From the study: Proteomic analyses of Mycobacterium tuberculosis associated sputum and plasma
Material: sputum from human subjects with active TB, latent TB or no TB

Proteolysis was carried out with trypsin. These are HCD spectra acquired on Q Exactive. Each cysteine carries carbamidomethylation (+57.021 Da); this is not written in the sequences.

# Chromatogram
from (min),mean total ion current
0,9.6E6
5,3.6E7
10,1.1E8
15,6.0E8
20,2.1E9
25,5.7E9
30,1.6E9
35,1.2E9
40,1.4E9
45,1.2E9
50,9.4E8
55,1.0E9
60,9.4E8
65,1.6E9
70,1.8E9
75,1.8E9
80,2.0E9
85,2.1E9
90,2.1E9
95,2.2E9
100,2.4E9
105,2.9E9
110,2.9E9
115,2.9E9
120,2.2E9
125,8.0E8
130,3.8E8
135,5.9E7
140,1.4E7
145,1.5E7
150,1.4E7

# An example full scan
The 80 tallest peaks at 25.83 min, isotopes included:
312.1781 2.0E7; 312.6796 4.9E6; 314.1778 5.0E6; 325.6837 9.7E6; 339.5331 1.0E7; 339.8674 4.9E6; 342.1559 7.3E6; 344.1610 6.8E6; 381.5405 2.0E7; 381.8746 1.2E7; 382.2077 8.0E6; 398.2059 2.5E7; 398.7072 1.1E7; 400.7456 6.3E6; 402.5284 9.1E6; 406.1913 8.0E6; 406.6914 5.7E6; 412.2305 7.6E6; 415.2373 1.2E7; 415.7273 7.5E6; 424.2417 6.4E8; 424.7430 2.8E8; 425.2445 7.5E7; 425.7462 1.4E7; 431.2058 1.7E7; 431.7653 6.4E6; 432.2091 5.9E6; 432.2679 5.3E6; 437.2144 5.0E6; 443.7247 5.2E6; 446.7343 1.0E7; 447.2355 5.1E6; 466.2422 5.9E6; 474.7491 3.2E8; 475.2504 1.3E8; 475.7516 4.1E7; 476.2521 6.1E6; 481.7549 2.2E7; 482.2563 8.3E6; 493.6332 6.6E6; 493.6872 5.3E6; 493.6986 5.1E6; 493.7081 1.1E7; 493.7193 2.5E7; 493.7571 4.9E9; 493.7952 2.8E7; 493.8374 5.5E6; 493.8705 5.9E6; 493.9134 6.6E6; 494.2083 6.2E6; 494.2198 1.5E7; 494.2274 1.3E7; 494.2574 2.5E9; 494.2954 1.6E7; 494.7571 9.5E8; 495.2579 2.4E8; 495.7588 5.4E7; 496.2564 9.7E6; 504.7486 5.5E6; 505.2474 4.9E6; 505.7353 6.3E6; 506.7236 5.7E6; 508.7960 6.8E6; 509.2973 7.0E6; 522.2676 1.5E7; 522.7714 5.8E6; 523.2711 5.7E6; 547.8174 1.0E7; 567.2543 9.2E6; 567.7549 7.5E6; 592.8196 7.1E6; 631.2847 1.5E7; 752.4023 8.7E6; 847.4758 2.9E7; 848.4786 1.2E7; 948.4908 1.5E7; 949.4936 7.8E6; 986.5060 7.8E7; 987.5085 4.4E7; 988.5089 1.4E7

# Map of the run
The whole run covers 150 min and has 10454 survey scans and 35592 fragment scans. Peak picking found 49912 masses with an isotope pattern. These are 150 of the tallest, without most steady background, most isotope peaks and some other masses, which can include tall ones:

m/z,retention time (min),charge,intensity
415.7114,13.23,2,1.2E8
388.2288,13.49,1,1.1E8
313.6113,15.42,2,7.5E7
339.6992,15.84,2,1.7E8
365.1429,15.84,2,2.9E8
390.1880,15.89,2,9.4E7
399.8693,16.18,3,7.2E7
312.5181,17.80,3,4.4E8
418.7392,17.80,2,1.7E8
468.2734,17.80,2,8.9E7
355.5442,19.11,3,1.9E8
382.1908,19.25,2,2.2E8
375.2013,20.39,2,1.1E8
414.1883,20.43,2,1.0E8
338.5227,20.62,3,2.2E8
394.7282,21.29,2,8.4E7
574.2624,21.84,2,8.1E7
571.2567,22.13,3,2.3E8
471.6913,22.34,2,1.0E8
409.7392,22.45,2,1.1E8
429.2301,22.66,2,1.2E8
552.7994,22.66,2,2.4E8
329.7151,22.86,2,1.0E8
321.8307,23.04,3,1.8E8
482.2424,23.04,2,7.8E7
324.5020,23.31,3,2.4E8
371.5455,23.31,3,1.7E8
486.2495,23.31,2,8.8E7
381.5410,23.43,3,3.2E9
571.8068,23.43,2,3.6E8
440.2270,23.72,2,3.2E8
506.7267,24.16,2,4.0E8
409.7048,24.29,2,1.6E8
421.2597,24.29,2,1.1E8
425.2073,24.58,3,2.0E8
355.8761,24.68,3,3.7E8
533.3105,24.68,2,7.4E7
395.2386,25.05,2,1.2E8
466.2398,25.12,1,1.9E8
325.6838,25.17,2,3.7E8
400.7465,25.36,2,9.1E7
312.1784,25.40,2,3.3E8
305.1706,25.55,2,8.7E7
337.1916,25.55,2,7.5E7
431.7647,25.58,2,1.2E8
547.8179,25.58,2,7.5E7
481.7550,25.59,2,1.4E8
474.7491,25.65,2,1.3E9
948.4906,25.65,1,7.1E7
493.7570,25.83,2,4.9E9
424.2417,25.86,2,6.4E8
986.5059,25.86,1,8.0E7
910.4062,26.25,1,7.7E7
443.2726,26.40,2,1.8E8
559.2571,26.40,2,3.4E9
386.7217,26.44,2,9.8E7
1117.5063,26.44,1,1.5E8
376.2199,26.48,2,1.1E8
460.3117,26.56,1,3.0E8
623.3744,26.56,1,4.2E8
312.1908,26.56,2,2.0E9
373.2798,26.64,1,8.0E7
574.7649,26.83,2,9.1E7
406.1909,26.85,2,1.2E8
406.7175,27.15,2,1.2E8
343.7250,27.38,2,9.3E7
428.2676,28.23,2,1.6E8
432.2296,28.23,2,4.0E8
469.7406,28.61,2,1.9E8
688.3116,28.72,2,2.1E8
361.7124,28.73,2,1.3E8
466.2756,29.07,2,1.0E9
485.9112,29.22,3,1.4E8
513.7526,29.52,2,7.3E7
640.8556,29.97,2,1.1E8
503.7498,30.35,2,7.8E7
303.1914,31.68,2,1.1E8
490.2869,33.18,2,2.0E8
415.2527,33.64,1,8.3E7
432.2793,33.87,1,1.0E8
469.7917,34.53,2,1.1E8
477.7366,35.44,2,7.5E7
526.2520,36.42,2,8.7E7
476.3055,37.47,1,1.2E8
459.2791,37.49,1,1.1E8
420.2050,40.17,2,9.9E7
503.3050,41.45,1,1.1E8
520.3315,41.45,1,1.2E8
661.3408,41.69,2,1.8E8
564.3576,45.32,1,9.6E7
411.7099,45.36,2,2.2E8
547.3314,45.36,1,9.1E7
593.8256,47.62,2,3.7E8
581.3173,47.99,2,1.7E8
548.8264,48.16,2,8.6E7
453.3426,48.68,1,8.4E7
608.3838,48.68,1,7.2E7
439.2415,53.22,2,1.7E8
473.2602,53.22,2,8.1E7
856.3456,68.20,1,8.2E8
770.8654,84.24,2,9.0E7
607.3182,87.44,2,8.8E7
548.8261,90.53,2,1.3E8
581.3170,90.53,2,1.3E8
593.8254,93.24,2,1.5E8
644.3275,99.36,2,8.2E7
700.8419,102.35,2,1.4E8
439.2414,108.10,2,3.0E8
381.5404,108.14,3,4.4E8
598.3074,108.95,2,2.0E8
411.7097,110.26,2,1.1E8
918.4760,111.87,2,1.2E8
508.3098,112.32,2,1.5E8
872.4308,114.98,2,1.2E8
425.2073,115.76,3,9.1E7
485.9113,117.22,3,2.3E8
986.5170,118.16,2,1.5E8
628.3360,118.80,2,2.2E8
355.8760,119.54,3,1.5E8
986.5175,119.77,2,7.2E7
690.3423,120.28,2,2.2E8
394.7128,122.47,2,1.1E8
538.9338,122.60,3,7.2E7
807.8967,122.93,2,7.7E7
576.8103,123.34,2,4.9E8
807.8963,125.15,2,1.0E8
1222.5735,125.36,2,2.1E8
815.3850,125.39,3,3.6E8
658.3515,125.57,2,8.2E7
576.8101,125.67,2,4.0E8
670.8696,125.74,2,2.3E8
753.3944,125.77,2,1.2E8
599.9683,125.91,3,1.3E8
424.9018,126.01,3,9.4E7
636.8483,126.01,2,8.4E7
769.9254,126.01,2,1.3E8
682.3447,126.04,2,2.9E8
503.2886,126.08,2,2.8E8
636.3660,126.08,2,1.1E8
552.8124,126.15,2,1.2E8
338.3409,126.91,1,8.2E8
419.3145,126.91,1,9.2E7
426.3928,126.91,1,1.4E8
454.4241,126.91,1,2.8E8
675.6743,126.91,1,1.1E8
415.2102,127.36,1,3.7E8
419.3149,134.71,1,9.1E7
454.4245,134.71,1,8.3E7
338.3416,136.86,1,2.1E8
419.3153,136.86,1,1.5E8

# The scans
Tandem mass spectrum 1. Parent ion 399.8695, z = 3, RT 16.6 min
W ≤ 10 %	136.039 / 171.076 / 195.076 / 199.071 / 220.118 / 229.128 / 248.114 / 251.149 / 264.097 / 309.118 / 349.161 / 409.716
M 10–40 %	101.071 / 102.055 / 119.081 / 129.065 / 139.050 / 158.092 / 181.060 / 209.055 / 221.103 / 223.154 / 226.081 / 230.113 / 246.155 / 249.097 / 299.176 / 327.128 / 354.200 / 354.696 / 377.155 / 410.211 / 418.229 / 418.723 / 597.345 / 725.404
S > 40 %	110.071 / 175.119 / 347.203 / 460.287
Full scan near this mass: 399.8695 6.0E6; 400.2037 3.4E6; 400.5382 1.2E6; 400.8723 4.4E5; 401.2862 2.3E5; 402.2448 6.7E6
Fragment assignments: {"y1 +R": 175.119, "y2 +A": 246.155, "y3 +T": 347.203, "y4 +I": 460.287, "y5 +H": 597.345, "y5++": 299.176, "y6 +Q": 725.404, "y1-NH3": 158.092, "y2-NH3": 229.128, "y6-H2O++": 354.200, "y6-NH3++": 354.696, "y7-H2O++": 418.229, "y7-NH3++": 418.723, "b2-H2O": 226.081, "b3-H2O": 327.128, "a1": 102.055, "internal-HI-CO": 223.154, "internal-TQ": 230.113, "internal-HI": 251.149, "imm Q": 101.071, "imm H": 110.071}
Call: ENTQQHITAR [99%]

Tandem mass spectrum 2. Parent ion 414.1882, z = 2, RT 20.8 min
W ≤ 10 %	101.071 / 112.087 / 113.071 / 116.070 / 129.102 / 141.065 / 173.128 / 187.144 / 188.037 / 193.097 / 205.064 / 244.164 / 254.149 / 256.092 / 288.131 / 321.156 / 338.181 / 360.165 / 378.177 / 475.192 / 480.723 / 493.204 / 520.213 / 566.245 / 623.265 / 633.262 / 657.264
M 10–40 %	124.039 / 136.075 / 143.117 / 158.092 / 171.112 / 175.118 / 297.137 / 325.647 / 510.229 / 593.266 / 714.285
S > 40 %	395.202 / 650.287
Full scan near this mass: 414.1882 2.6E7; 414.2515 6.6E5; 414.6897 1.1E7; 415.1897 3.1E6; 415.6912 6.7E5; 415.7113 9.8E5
Fragment assignments: {"y1 +R": 175.118, "y2 +Y": 338.181, "y3 +G": 395.202, "y4 +D": 510.229, "y5 +M(ox)": 657.264, "y6 +G": 714.285, "b2 +LG": 171.112, "y1-NH3": 158.092, "y2-NH3": 321.156, "y3-NH3": 378.177, "y4-NH3": 493.204, "y5-CH4SO": 593.266, "y6-CH4SO": 650.287, "b3-CH4SO": 254.149, "a2": 143.117, "internal-GM(ox)": 205.064, "imm R-NH3": 112.087, "imm Y": 136.075}
Call: LGM(ox)DGYR [99%]

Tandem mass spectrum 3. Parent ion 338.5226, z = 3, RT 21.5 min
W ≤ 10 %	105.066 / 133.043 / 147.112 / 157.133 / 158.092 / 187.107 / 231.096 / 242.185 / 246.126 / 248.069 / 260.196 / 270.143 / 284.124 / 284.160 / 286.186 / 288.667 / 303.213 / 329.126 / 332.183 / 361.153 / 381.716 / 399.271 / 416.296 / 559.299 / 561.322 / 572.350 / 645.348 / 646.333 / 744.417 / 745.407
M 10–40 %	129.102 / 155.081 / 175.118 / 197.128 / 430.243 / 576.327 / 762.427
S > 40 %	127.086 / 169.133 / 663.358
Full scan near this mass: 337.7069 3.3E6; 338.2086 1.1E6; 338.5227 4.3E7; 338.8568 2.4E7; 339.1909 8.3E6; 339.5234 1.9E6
Fragment assignments: {"y1 +R": 175.118, "y2 +K": 303.213, "y3 +I": 416.296, "y4 +C": 576.327, "y4++": 288.667, "y5 +S": 663.358, "y5++": 332.183, "y6 +V": 762.427, "y6++": 381.716, "y7++ +P": 430.243, "b2 +GP": 155.081, "y1-NH3": 158.092, "y2-NH3": 286.186, "y3-NH3": 399.271, "y4-NH3": 559.299, "y5-H2O": 645.348, "y5-NH3": 646.333, "y6-H2O": 744.417, "y6-NH3": 745.407, "a2": 127.086, "internal-PV-CO": 169.133, "internal-VS": 187.107, "internal-PV": 197.128, "internal-IK": 242.185, "internal-SC": 248.069, "internal-PVS": 284.160, "internal-SCI": 361.153, "imm C(cam)": 133.043}
Call: GPPVSCIKR [99%]

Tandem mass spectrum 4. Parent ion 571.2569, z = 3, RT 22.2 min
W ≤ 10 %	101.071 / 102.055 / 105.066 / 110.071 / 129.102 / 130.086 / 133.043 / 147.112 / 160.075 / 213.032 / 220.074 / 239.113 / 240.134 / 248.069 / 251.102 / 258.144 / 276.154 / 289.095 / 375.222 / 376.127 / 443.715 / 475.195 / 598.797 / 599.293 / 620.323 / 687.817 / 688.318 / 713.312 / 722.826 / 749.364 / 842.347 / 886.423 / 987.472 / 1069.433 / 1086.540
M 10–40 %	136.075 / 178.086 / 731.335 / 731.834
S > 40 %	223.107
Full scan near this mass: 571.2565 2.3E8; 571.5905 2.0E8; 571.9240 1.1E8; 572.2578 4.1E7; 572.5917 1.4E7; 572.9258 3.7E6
Fragment assignments: {"y1 +K": 147.112, "y2 +E": 276.154, "y3 +V": 375.222, "y6 +GST": 620.323, "y7 +E": 749.364, "y8 +H": 886.423, "y8++": 443.715, "y9 +T": 987.472, "y10 +V": 1086.540, "y12++ +CQ": 687.817, "y13++ +S": 731.335, "b2 +SY": 251.102, "y1-H2O": 129.102, "y1-NH3": 130.086, "y2-H2O": 258.144, "y11-H2O++": 598.797, "y11-NH3++": 599.293, "y13-NH3++": 722.826, "a2": 223.107, "internal-SC-CO": 220.074, "internal-TH": 239.113, "internal-SC": 248.069, "internal-CQ": 289.095, "internal-SCQ": 376.127, "internal-SCQV": 475.195, "imm Q": 101.071, "imm E": 102.055, "imm H": 110.071, "imm C(cam)": 133.043, "imm Y": 136.075, "y12++ iso1": 688.318, "y13++ iso1": 731.834}
Call: SYSCQVTHEGSTVEK [99%]

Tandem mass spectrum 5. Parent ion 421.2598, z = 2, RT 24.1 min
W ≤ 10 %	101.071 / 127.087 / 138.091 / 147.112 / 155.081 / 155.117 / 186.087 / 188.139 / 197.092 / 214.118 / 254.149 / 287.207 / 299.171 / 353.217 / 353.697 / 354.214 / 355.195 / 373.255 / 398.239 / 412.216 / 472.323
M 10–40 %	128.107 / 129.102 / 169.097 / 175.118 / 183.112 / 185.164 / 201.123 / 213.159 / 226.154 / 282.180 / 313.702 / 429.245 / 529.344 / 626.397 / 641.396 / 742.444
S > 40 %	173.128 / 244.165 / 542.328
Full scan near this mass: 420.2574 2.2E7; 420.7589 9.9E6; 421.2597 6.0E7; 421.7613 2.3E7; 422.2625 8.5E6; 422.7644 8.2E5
Fragment assignments: {"y1 +K": 147.112, "y2 +P": 244.165, "y4 +GQ": 429.245, "y5 +L": 542.328, "y6 +V": 641.396, "y7 +T": 742.444, "b2 +VT": 201.123, "y1-H2O": 129.102, "y2-H2O": 226.154, "y3-H2O": 354.214, "y3-NH3": 355.195, "y4-NH3": 412.216, "b2-H2O": 183.112, "b3-H2O": 282.180, "a2": 173.128, "internal-VL-CO": 185.164, "internal-GQ": 186.087, "internal-VL": 213.159, "internal-LGQ": 299.171, "internal-VLGQ": 398.239, "imm Q": 101.071}
Call: VTVLGQPK [99%]

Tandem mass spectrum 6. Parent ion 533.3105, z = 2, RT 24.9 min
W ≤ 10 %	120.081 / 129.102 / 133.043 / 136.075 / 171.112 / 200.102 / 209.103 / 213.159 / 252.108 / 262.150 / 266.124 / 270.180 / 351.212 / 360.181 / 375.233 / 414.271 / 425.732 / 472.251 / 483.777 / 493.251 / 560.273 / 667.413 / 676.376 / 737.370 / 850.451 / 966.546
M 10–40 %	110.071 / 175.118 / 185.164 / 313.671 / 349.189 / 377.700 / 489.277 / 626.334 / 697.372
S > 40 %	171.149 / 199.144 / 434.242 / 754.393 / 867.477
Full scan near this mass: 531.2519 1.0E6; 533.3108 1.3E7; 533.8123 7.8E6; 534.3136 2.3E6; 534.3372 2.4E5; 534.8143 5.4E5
Fragment assignments: {"y1 +R": 175.118, "y2 +S": 262.150, "y3 +L": 375.233, "y4 +N": 489.277, "y5 +H": 626.334, "y5++": 313.671, "y6 +A": 697.372, "y6++": 349.189, "y7 +G": 754.393, "y7++": 377.700, "y8 +L": 867.477, "y8++": 434.242, "y9 +V": 966.546, "y9++": 483.777, "b2 +VV": 199.144, "y4-NH3": 472.251, "y7-NH3": 737.370, "y8-NH3": 850.451, "y8-NH3++": 425.732, "a2": 171.149, "internal-LG": 171.112, "internal-VL-CO": 185.164, "internal-AH": 209.103, "internal-VL": 213.159, "internal-HN": 252.108, "internal-GAH": 266.124, "internal-VLG": 270.180, "imm H": 110.071}
Call: VVLGAHNLSR [99%]

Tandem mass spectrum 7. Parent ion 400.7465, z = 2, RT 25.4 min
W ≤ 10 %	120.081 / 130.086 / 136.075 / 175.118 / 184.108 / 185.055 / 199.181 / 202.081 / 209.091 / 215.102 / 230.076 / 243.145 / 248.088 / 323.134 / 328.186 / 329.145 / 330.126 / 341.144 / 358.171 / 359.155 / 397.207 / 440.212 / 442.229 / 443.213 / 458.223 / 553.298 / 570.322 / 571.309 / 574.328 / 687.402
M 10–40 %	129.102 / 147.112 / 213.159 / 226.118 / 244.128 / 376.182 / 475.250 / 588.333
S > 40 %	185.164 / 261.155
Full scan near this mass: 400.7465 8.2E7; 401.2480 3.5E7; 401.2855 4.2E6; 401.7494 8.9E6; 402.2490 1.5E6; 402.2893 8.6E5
Fragment assignments: {"y1 +K": 147.112, "y2 +N": 261.155, "y3 +D": 376.182, "y4 +V": 475.250, "y5 +L": 588.333, "y6 +V": 687.402, "b2 +IV": 213.159, "y1-H2O": 129.102, "y1-NH3": 130.086, "y2-H2O": 243.145, "y2-NH3": 244.128, "y3-H2O": 358.171, "y3-NH3": 359.155, "y4-NH3": 458.223, "y5-H2O": 570.322, "y5-NH3": 571.309, "a2": 185.164, "internal-DN-CO": 202.081, "internal-VD": 215.102, "internal-DN": 230.076, "internal-LVD": 328.186, "internal-VDN": 329.145, "internal-LVDN": 442.229}
Call: IVLVDNK [99%]

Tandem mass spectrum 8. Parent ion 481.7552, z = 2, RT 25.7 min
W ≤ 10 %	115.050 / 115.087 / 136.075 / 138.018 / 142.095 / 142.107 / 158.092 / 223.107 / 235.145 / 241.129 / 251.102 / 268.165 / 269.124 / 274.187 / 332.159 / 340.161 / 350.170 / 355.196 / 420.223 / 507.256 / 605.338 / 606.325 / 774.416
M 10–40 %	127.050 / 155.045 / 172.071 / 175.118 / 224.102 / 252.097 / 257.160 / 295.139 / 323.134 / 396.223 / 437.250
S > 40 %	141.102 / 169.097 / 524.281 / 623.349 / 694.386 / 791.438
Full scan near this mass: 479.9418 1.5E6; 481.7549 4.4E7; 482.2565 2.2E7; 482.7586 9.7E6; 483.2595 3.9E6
Fragment assignments: {"y1 +R": 175.118, "y2 +V": 274.187, "y3 +Y": 437.250, "y4 +S": 524.281, "y5 +V": 623.349, "y6 +A": 694.386, "y7 +P": 791.438, "y7++": 396.223, "b2 +GN": 172.071, "b3 +P": 269.124, "b4 +A": 340.161, "y1-NH3": 158.092, "y2-NH3": 257.160, "y3-NH3": 420.223, "y4-NH3": 507.256, "y5-H2O": 605.338, "y5-NH3": 606.325, "y7-NH3": 774.416, "b2-NH3": 155.045, "b3-NH3": 252.097, "b4-NH3": 323.134, "a3": 241.129, "internal-PA-CO": 141.102, "internal-PA": 169.097, "internal-SY-CO": 223.107, "internal-SY": 251.102, "internal-PAV": 268.165, "internal-VSY-H2O": 332.159, "internal-VSY": 350.170, "internal-PAVS": 355.196, "imm Y": 136.075, "internal-PA-CO iso1": 142.107}
Call: GNPAVSYVR [99%]

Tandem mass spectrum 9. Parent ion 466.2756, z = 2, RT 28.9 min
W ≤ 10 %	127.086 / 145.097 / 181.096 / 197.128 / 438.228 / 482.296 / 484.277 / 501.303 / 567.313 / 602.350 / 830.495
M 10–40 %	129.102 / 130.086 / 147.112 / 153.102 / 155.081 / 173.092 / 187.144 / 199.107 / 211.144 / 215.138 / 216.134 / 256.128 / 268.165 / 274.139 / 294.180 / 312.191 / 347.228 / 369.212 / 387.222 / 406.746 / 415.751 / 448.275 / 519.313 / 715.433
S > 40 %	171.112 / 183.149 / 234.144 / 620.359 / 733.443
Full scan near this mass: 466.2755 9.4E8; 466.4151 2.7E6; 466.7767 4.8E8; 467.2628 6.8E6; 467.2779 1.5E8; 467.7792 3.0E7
Fragment assignments: {"y1 +K": 147.112, "y2 +S": 234.144, "y3 +L": 347.228, "y4 +T": 448.275, "y5 +A": 519.313, "y6 +T": 620.359, "y7 +L": 733.443, "y8 +P": 830.495, "y8++": 415.751, "b2 +TP": 199.107, "b3 +L": 312.191, "b5 +TA": 484.277, "y1-H2O": 129.102, "y1-NH3": 130.086, "y2-H2O": 216.134, "y5-H2O": 501.303, "y6-H2O": 602.350, "y7-H2O": 715.433, "y8-H2O++": 406.746, "b2-H2O": 181.096, "b3-H2O": 294.180, "b6-H2O": 567.313, "a2": 171.112, "internal-TA-CO": 145.097, "internal-TA-H2O": 155.081, "internal-TA": 173.092, "internal-PL-CO": 183.149, "internal-LT-CO": 187.144, "internal-LT-H2O": 197.128, "internal-PL": 211.144, "internal-LT": 215.138, "internal-TAT-H2O": 256.128, "internal-TAT": 274.139, "internal-LTAT": 387.222}
Call: TPLTATLSK [99%]

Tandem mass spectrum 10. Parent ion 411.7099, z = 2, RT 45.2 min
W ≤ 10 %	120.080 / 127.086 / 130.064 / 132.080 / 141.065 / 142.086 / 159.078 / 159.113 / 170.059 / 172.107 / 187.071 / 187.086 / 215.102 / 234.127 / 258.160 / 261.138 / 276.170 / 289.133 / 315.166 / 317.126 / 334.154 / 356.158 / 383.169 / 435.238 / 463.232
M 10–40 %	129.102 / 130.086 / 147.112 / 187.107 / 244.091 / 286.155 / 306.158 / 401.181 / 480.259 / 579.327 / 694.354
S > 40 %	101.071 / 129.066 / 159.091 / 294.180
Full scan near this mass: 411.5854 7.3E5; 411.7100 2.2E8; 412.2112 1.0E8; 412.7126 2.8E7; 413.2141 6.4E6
Fragment assignments: {"y1 +K": 147.112, "y2 +F": 294.180, "y3 +W": 480.259, "y4 +V": 579.327, "y5 +D": 694.354, "b2 +GA": 129.066, "b3 +D": 244.091, "y1-H2O": 129.102, "y1-NH3": 130.086, "y2-H2O": 276.170, "y3-NH3": 463.232, "a2": 101.071, "internal-AD-CO": 159.078, "internal-AD": 187.071, "internal-DV-CO": 187.107, "internal-DV": 215.102, "internal-VW-CO": 258.160, "internal-VW": 286.155, "internal-WF-CO": 306.158, "internal-WF": 334.154, "internal-DVW": 401.181, "imm F": 120.080, "imm W": 159.091}
Call: GADVWFK [99%]

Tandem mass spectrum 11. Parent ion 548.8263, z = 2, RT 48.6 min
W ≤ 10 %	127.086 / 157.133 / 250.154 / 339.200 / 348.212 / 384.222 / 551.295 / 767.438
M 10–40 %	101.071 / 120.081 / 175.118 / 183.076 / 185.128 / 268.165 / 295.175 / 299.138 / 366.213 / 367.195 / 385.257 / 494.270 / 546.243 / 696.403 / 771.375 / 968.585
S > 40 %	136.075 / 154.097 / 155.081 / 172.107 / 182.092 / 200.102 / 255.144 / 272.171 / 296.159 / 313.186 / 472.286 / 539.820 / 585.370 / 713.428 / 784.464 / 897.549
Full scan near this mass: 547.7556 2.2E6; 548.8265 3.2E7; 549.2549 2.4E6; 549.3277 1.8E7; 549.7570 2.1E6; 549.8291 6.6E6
Fragment assignments: {"y1 +R": 175.118, "y2 +P": 272.171, "y3 +L": 385.257, "y4 +S": 472.286, "y5 +I": 585.370, "y6 +Q": 713.428, "y7 +A": 784.464, "y8 +L": 897.549, "y9 +A": 968.585, "b2 +QA": 200.102, "b3 +L": 313.186, "b4 +A": 384.222, "y2-NH3": 255.144, "y6-NH3": 696.403, "y6-H2O++": 348.212, "y7-NH3": 767.438, "b2-H2O": 182.092, "b2-NH3": 183.076, "b3-H2O": 295.175, "b3-NH3": 296.159, "b4-H2O": 366.213, "b4-NH3": 367.195, "b5-H2O": 494.270, "a1": 101.071, "a2": 172.107, "prec-H2O++": 539.820, "internal-AL-CO": 157.133, "internal-AL": 185.128}
Call: QALAQISLPR [99%]

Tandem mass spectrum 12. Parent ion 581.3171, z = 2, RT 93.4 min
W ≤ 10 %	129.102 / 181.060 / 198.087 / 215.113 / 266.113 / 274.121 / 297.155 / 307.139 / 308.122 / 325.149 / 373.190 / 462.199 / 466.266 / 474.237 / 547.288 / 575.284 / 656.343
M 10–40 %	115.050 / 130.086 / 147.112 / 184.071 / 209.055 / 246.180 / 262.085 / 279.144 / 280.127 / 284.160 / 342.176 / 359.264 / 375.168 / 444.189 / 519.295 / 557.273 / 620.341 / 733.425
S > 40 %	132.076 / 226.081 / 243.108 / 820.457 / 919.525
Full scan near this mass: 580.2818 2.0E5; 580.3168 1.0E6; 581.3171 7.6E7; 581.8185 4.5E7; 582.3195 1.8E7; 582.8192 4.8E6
Fragment assignments: {"y1 +K": 147.112, "y2 +V": 246.180, "y3 +L": 359.264, "y4 +C": 519.295, "y5 +T": 620.341, "y6 +L": 733.425, "y7 +S": 820.457, "y8 +V": 919.525, "b2 +NQ": 243.108, "b3 +V": 342.176, "y1-H2O": 129.102, "y1-NH3": 130.086, "b2-NH3": 226.081, "b3-NH3": 325.149, "a2": 215.113, "internal-TC": 262.085, "internal-CL": 274.121, "internal-CLV": 373.190, "internal-LTC": 375.168, "internal-SLTC": 462.199, "internal-TCLV": 474.237}
Call: NQVSLTCLVK [99%]

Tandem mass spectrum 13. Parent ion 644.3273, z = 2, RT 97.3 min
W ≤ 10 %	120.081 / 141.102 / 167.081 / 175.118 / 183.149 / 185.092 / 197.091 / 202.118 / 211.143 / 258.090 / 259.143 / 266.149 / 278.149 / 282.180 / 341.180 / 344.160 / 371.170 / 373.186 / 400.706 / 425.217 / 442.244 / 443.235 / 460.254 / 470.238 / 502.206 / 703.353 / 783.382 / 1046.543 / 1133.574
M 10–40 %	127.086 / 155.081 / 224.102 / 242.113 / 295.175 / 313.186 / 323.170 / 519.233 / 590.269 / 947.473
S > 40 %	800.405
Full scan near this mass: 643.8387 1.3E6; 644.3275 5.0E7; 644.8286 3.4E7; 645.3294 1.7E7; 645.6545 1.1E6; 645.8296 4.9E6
Fragment assignments: {"y1 +R": 175.118, "y4 +PCS": 519.233, "y5 +A": 590.269, "y6 +L": 703.353, "y7 +P": 800.405, "y7++": 400.706, "y8 +F": 947.473, "y9 +V": 1046.543, "y10 +S": 1133.574, "b2 +GP": 155.081, "b3 +S": 242.113, "b4 +V": 341.180, "y4-NH3": 502.206, "y7-NH3": 783.382, "b3-H2O": 224.102, "b4-H2O": 323.170, "b5-H2O": 470.238, "a2": 127.086, "a4": 313.186, "internal-PS-H2O": 167.081, "internal-PL-CO": 183.149, "internal-PS": 185.092, "internal-PL": 211.143, "internal-PC": 258.090, "internal-PLA": 282.180, "imm F": 120.081}
Call: GPSVFPLAPCSR [99%]

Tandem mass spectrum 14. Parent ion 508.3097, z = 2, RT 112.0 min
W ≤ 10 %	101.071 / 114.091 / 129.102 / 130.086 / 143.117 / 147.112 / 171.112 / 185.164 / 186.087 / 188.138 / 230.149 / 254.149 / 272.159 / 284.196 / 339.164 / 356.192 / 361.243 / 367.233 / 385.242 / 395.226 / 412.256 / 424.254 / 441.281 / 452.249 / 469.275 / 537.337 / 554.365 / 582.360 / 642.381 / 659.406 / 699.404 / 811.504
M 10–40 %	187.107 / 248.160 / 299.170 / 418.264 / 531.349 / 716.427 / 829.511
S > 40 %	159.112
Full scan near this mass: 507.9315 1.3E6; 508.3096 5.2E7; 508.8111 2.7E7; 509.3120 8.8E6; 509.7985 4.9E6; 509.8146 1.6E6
Fragment assignments: {"y1 +K": 147.112, "y2 +T": 248.160, "y3 +I": 361.243, "y4 +G": 418.264, "y5 +L": 531.349, "y6 +Q": 659.406, "y7 +G": 716.427, "y8 +L": 829.511, "b2 +SV": 187.107, "y1-H2O": 129.102, "y1-NH3": 130.086, "y2-H2O": 230.149, "y6-NH3": 642.381, "y7-NH3": 699.404, "y8-H2O": 811.504, "a2": 159.112, "internal-LG-CO": 143.117, "internal-LG": 171.112, "internal-GQ": 186.087, "internal-GIT-H2O": 254.149, "internal-GIT": 272.159, "internal-LGI": 284.196, "internal-LGQ": 299.170, "internal-GQLG": 356.192, "internal-LGIT": 385.242, "internal-LGQL": 412.256, "imm Q": 101.071}
Call: SVLGQLGITK [99%]

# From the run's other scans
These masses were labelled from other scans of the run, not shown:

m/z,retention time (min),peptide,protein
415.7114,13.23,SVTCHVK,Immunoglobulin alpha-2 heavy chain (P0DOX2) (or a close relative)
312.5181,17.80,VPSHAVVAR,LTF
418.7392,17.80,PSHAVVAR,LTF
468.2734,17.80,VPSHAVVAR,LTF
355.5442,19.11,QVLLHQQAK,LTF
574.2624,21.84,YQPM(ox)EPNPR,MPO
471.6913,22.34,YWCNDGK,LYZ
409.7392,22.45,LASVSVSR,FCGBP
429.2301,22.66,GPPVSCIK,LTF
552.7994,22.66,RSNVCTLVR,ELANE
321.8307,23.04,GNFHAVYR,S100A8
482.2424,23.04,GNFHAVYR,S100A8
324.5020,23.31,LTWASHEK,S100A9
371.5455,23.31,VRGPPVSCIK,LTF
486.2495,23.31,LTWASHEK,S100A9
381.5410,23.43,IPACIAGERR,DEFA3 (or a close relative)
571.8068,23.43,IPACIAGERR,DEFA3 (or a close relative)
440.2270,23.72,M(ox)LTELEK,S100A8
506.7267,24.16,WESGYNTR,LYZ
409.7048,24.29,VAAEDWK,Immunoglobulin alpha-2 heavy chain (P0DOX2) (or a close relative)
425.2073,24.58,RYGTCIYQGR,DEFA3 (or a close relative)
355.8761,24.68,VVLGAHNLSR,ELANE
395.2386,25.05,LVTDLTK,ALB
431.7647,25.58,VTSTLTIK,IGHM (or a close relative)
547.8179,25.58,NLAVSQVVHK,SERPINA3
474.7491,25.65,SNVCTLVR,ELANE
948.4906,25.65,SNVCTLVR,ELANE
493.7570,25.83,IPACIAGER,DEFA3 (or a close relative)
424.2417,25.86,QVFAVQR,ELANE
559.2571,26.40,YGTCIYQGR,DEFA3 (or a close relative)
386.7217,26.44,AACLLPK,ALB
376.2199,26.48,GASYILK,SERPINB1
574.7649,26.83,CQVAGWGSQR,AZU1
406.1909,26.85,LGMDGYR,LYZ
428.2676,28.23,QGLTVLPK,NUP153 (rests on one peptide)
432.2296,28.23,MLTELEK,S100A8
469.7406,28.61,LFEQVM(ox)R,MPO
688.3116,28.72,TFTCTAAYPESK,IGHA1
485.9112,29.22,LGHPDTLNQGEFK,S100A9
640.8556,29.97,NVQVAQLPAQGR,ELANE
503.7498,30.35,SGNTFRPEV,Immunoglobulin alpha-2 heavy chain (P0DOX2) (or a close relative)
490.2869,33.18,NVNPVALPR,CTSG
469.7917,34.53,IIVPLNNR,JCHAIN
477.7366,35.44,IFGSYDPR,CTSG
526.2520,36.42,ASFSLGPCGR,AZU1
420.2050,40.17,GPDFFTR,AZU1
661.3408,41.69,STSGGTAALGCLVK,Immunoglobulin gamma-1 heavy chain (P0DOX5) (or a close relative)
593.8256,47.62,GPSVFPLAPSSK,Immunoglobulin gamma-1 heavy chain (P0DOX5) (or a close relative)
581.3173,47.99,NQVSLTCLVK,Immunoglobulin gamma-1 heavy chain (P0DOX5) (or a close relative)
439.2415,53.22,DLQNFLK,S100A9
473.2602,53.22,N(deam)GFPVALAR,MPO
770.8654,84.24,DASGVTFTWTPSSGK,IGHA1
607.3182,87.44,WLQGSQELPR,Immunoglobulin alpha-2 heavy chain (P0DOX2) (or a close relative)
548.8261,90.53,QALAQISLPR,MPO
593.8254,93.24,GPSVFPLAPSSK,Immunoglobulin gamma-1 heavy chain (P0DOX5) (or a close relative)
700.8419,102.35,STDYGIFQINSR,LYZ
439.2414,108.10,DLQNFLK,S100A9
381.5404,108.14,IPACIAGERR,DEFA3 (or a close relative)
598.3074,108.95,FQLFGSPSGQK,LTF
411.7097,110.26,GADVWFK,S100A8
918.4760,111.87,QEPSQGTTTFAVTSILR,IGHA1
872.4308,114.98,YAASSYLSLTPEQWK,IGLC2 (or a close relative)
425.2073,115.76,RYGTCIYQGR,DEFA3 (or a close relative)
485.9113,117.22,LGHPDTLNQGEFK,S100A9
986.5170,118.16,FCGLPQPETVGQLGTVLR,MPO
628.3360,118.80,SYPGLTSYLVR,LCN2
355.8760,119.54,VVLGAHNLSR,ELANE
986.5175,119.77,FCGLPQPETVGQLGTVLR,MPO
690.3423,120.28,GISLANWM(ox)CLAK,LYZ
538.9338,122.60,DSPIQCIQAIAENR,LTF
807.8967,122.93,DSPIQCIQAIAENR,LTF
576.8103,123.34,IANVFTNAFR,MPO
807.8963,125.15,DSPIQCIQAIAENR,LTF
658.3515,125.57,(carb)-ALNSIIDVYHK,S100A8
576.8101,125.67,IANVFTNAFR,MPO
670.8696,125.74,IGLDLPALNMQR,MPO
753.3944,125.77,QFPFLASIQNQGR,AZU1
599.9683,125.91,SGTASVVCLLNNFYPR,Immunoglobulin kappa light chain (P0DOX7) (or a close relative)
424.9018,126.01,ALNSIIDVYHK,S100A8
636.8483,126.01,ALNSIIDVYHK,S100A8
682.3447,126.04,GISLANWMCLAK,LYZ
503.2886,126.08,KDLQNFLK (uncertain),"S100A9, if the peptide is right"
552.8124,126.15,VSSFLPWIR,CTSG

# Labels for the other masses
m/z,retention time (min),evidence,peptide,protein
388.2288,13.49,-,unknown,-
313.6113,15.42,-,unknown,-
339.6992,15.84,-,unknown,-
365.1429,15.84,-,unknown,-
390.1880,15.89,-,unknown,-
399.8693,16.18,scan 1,ENTQQHITAR,CTSG
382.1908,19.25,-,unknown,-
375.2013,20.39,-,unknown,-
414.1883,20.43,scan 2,LGM(ox)DGYR,LYZ
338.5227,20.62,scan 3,GPPVSCIKR,LTF
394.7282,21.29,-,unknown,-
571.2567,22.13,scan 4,SYSCQVTHEGSTVEK,IGLC2 (or a close relative)
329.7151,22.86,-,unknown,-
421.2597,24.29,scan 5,VTVLGQPK,Immunoglobulin lambda-1 light chain (P0DOX8) (or a close relative)
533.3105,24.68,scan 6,VVLGAHNLSR,ELANE
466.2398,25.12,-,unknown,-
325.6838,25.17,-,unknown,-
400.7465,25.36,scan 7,IVLVDNK,JCHAIN
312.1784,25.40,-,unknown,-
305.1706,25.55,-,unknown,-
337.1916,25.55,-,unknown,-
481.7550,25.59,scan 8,GNPAVSYVR,FCGBP
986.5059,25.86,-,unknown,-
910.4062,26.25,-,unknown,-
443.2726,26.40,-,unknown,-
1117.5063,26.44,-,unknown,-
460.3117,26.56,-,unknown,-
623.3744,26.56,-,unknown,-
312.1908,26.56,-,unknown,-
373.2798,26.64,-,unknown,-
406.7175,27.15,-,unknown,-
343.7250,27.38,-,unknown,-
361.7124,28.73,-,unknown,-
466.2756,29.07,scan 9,TPLTATLSK,IGHA1
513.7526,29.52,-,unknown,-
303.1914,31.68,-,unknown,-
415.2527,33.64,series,"probably a PEG-type polymer or detergent, one of a series 44.026 Da apart in neutral mass",-
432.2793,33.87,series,"probably a PEG-type polymer or detergent, one of a series 44.026 Da apart in neutral mass",-
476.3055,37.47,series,"probably a PEG-type polymer or detergent, one of a series 44.026 Da apart in neutral mass",-
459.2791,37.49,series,"probably a PEG-type polymer or detergent, one of a series 44.026 Da apart in neutral mass",-
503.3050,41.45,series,"probably a PEG-type polymer or detergent, one of a series 44.026 Da apart in neutral mass",-
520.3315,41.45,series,"probably a PEG-type polymer or detergent, one of a series 44.026 Da apart in neutral mass",-
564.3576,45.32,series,"probably a PEG-type polymer or detergent, one of a series 44.026 Da apart in neutral mass",-
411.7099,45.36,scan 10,GADVWFK,S100A8
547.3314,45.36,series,"probably a PEG-type polymer or detergent, one of a series 44.026 Da apart in neutral mass",-
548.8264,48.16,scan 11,QALAQISLPR,MPO
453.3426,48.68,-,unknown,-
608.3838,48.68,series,"probably a PEG-type polymer or detergent, one of a series 44.026 Da apart in neutral mass",-
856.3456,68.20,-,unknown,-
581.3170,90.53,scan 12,NQVSLTCLVK,Immunoglobulin gamma-1 heavy chain (P0DOX5) (or a close relative)
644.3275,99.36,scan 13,GPSVFPLAPCSR,IGHG2 (or a close relative)
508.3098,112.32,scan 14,SVLGQLGITK,SERPINA1
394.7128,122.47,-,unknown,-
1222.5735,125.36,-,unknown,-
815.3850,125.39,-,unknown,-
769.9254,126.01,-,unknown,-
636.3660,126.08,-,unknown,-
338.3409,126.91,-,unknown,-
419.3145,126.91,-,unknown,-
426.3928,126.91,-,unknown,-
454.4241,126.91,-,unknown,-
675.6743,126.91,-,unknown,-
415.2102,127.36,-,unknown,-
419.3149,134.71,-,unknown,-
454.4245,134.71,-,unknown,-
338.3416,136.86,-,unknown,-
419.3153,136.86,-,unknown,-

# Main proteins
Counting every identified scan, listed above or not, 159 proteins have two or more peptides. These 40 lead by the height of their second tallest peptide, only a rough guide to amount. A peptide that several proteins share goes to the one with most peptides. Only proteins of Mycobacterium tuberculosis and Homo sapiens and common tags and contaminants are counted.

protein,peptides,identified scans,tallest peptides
"Neutrophil defensin 3 (DEFA3, P59666)",11,1111,4.9E9 3.4E9 3.2E9
"Neutrophil elastase (ELANE, P08246)",20,581,1.3E9 6.4E8 3.7E8
"Lysozyme C (LYZ, P61626)",17,700,4.0E8 3.8E8 2.9E8
"Protein S100-A9 (S100A9, P06702)",15,477,3.0E8 2.8E8 2.4E8
"Myeloperoxidase (MPO, P05164)",46,1542,4.9E8 2.3E8 1.9E8
"Protein S100-A8 (S100A8, P05109)",10,848,4.0E8 2.3E8 2.2E8
"Lactotransferrin (LTF, P02788)",75,2398,4.4E8 2.2E8 2.0E8
"Immunoglobulin heavy constant alpha 1 (IGHA1, P01876)",12,694,1.0E9 2.1E8 1.2E8
Immunoglobulin gamma-1 heavy chain (P0DOX5),28,760,3.7E8 1.8E8 1.7E8
"Cathepsin G (CTSG, P08311)",22,739,2.0E8 1.2E8 7.5E7
Immunoglobulin alpha-2 heavy chain (P0DOX2),25,637,1.6E8 1.2E8 8.8E7
"Immunoglobulin lambda constant 2 (IGLC2, P0DOY2) (or a close relative)",9,210,2.3E8 1.2E8 4.1E7
"IgGFc-binding protein (FCGBP, Q9Y6R7)",41,268,1.4E8 1.1E8 2.9E7
"Azurocidin (AZU1, P20160)",13,526,1.2E8 9.9E7 9.1E7
"Albumin (ALB, P02768)",28,268,1.2E8 9.8E7 4.0E7
Immunoglobulin kappa light chain (P0DOX7),16,468,1.8E8 9.5E7 5.9E7
"Immunoglobulin J chain (JCHAIN, P01591)",5,155,1.1E8 9.1E7 1.9E7
"Alpha-1-antitrypsin (SERPINA1, P01009)",18,332,1.5E8 6.4E7 3.5E7
"Annexin A1 (ANXA1, P04083)",11,323,6.4E7 5.3E7 3.3E7
"Leukocyte elastase inhibitor (SERPINB1, P30740)",16,218,1.1E8 5.0E7 3.5E7
"Neutrophil gelatinase-associated lipocalin (LCN2, P80188)",10,474,2.2E8 4.8E7 2.4E7
"Actin, cytoplasmic 1 (ACTB, P60709) (or a close relative)",18,236,6.2E7 4.2E7 3.2E7
"Polymeric immunoglobulin receptor (PIGR, P01833)",26,451,5.4E7 4.0E7 3.9E7
"Antileukoproteinase (SLPI, P03973)",13,128,6.4E7 3.1E7 1.7E7
"Prolactin-inducible protein (PIP, P12273)",4,25,9.1E7 3.1E7 9.4E6
"Alpha-1-antichymotrypsin (SERPINA3, P01011)",5,83,7.5E7 2.8E7 4.8E6
Immunoglobulin lambda-1 light chain (P0DOX8) (or a close relative),5,79,1.1E8 2.5E7 8.0E6
"BPI fold-containing family B member 1 (BPIFB1, Q8TDL5)",15,60,2.6E7 2.4E7 1.1E7
"Keratin, type I cytoskeletal 13 (KRT13, P13646), a common contaminant",14,165,3.5E7 2.2E7 7.4E6
"Stomatin (STOM, P27105)",15,110,5.6E7 2.0E7 1.4E7
"Myeloblastin (PRTN3, P24158)",7,59,1.9E7 1.9E7 1.1E7
"Mucin-5B (MUC5B, Q9HC84)",35,264,3.4E7 1.6E7 1.5E7
"Alpha-2-macroglobulin (A2M, P01023)",19,149,1.7E7 1.5E7 1.2E7
"Alpha-amylase 1A (AMY1A, P0DUB6)",13,55,5.9E7 1.5E7 1.1E7
"Immunoglobulin heavy constant mu (IGHM, P01871) (or a close relative)",8,118,1.2E8 1.4E7 1.1E7
"Peptidoglycan recognition protein 1 (PGLYRP1, O75594)",3,65,3.9E7 1.4E7 2.9E6
"Complement C3 (C3, P01024)",16,65,1.7E7 1.3E7 6.6E6
"Cathelicidin antimicrobial peptide (CAMP, P49913)",5,19,1.9E7 1.3E7 5.0E6
"Hemoglobin subunit alpha (HBA1, P69905)",2,19,1.7E7 1.3E7
"Grancalcin (GCA, P28676)",6,57,1.3E7 1.2E7 1.2E7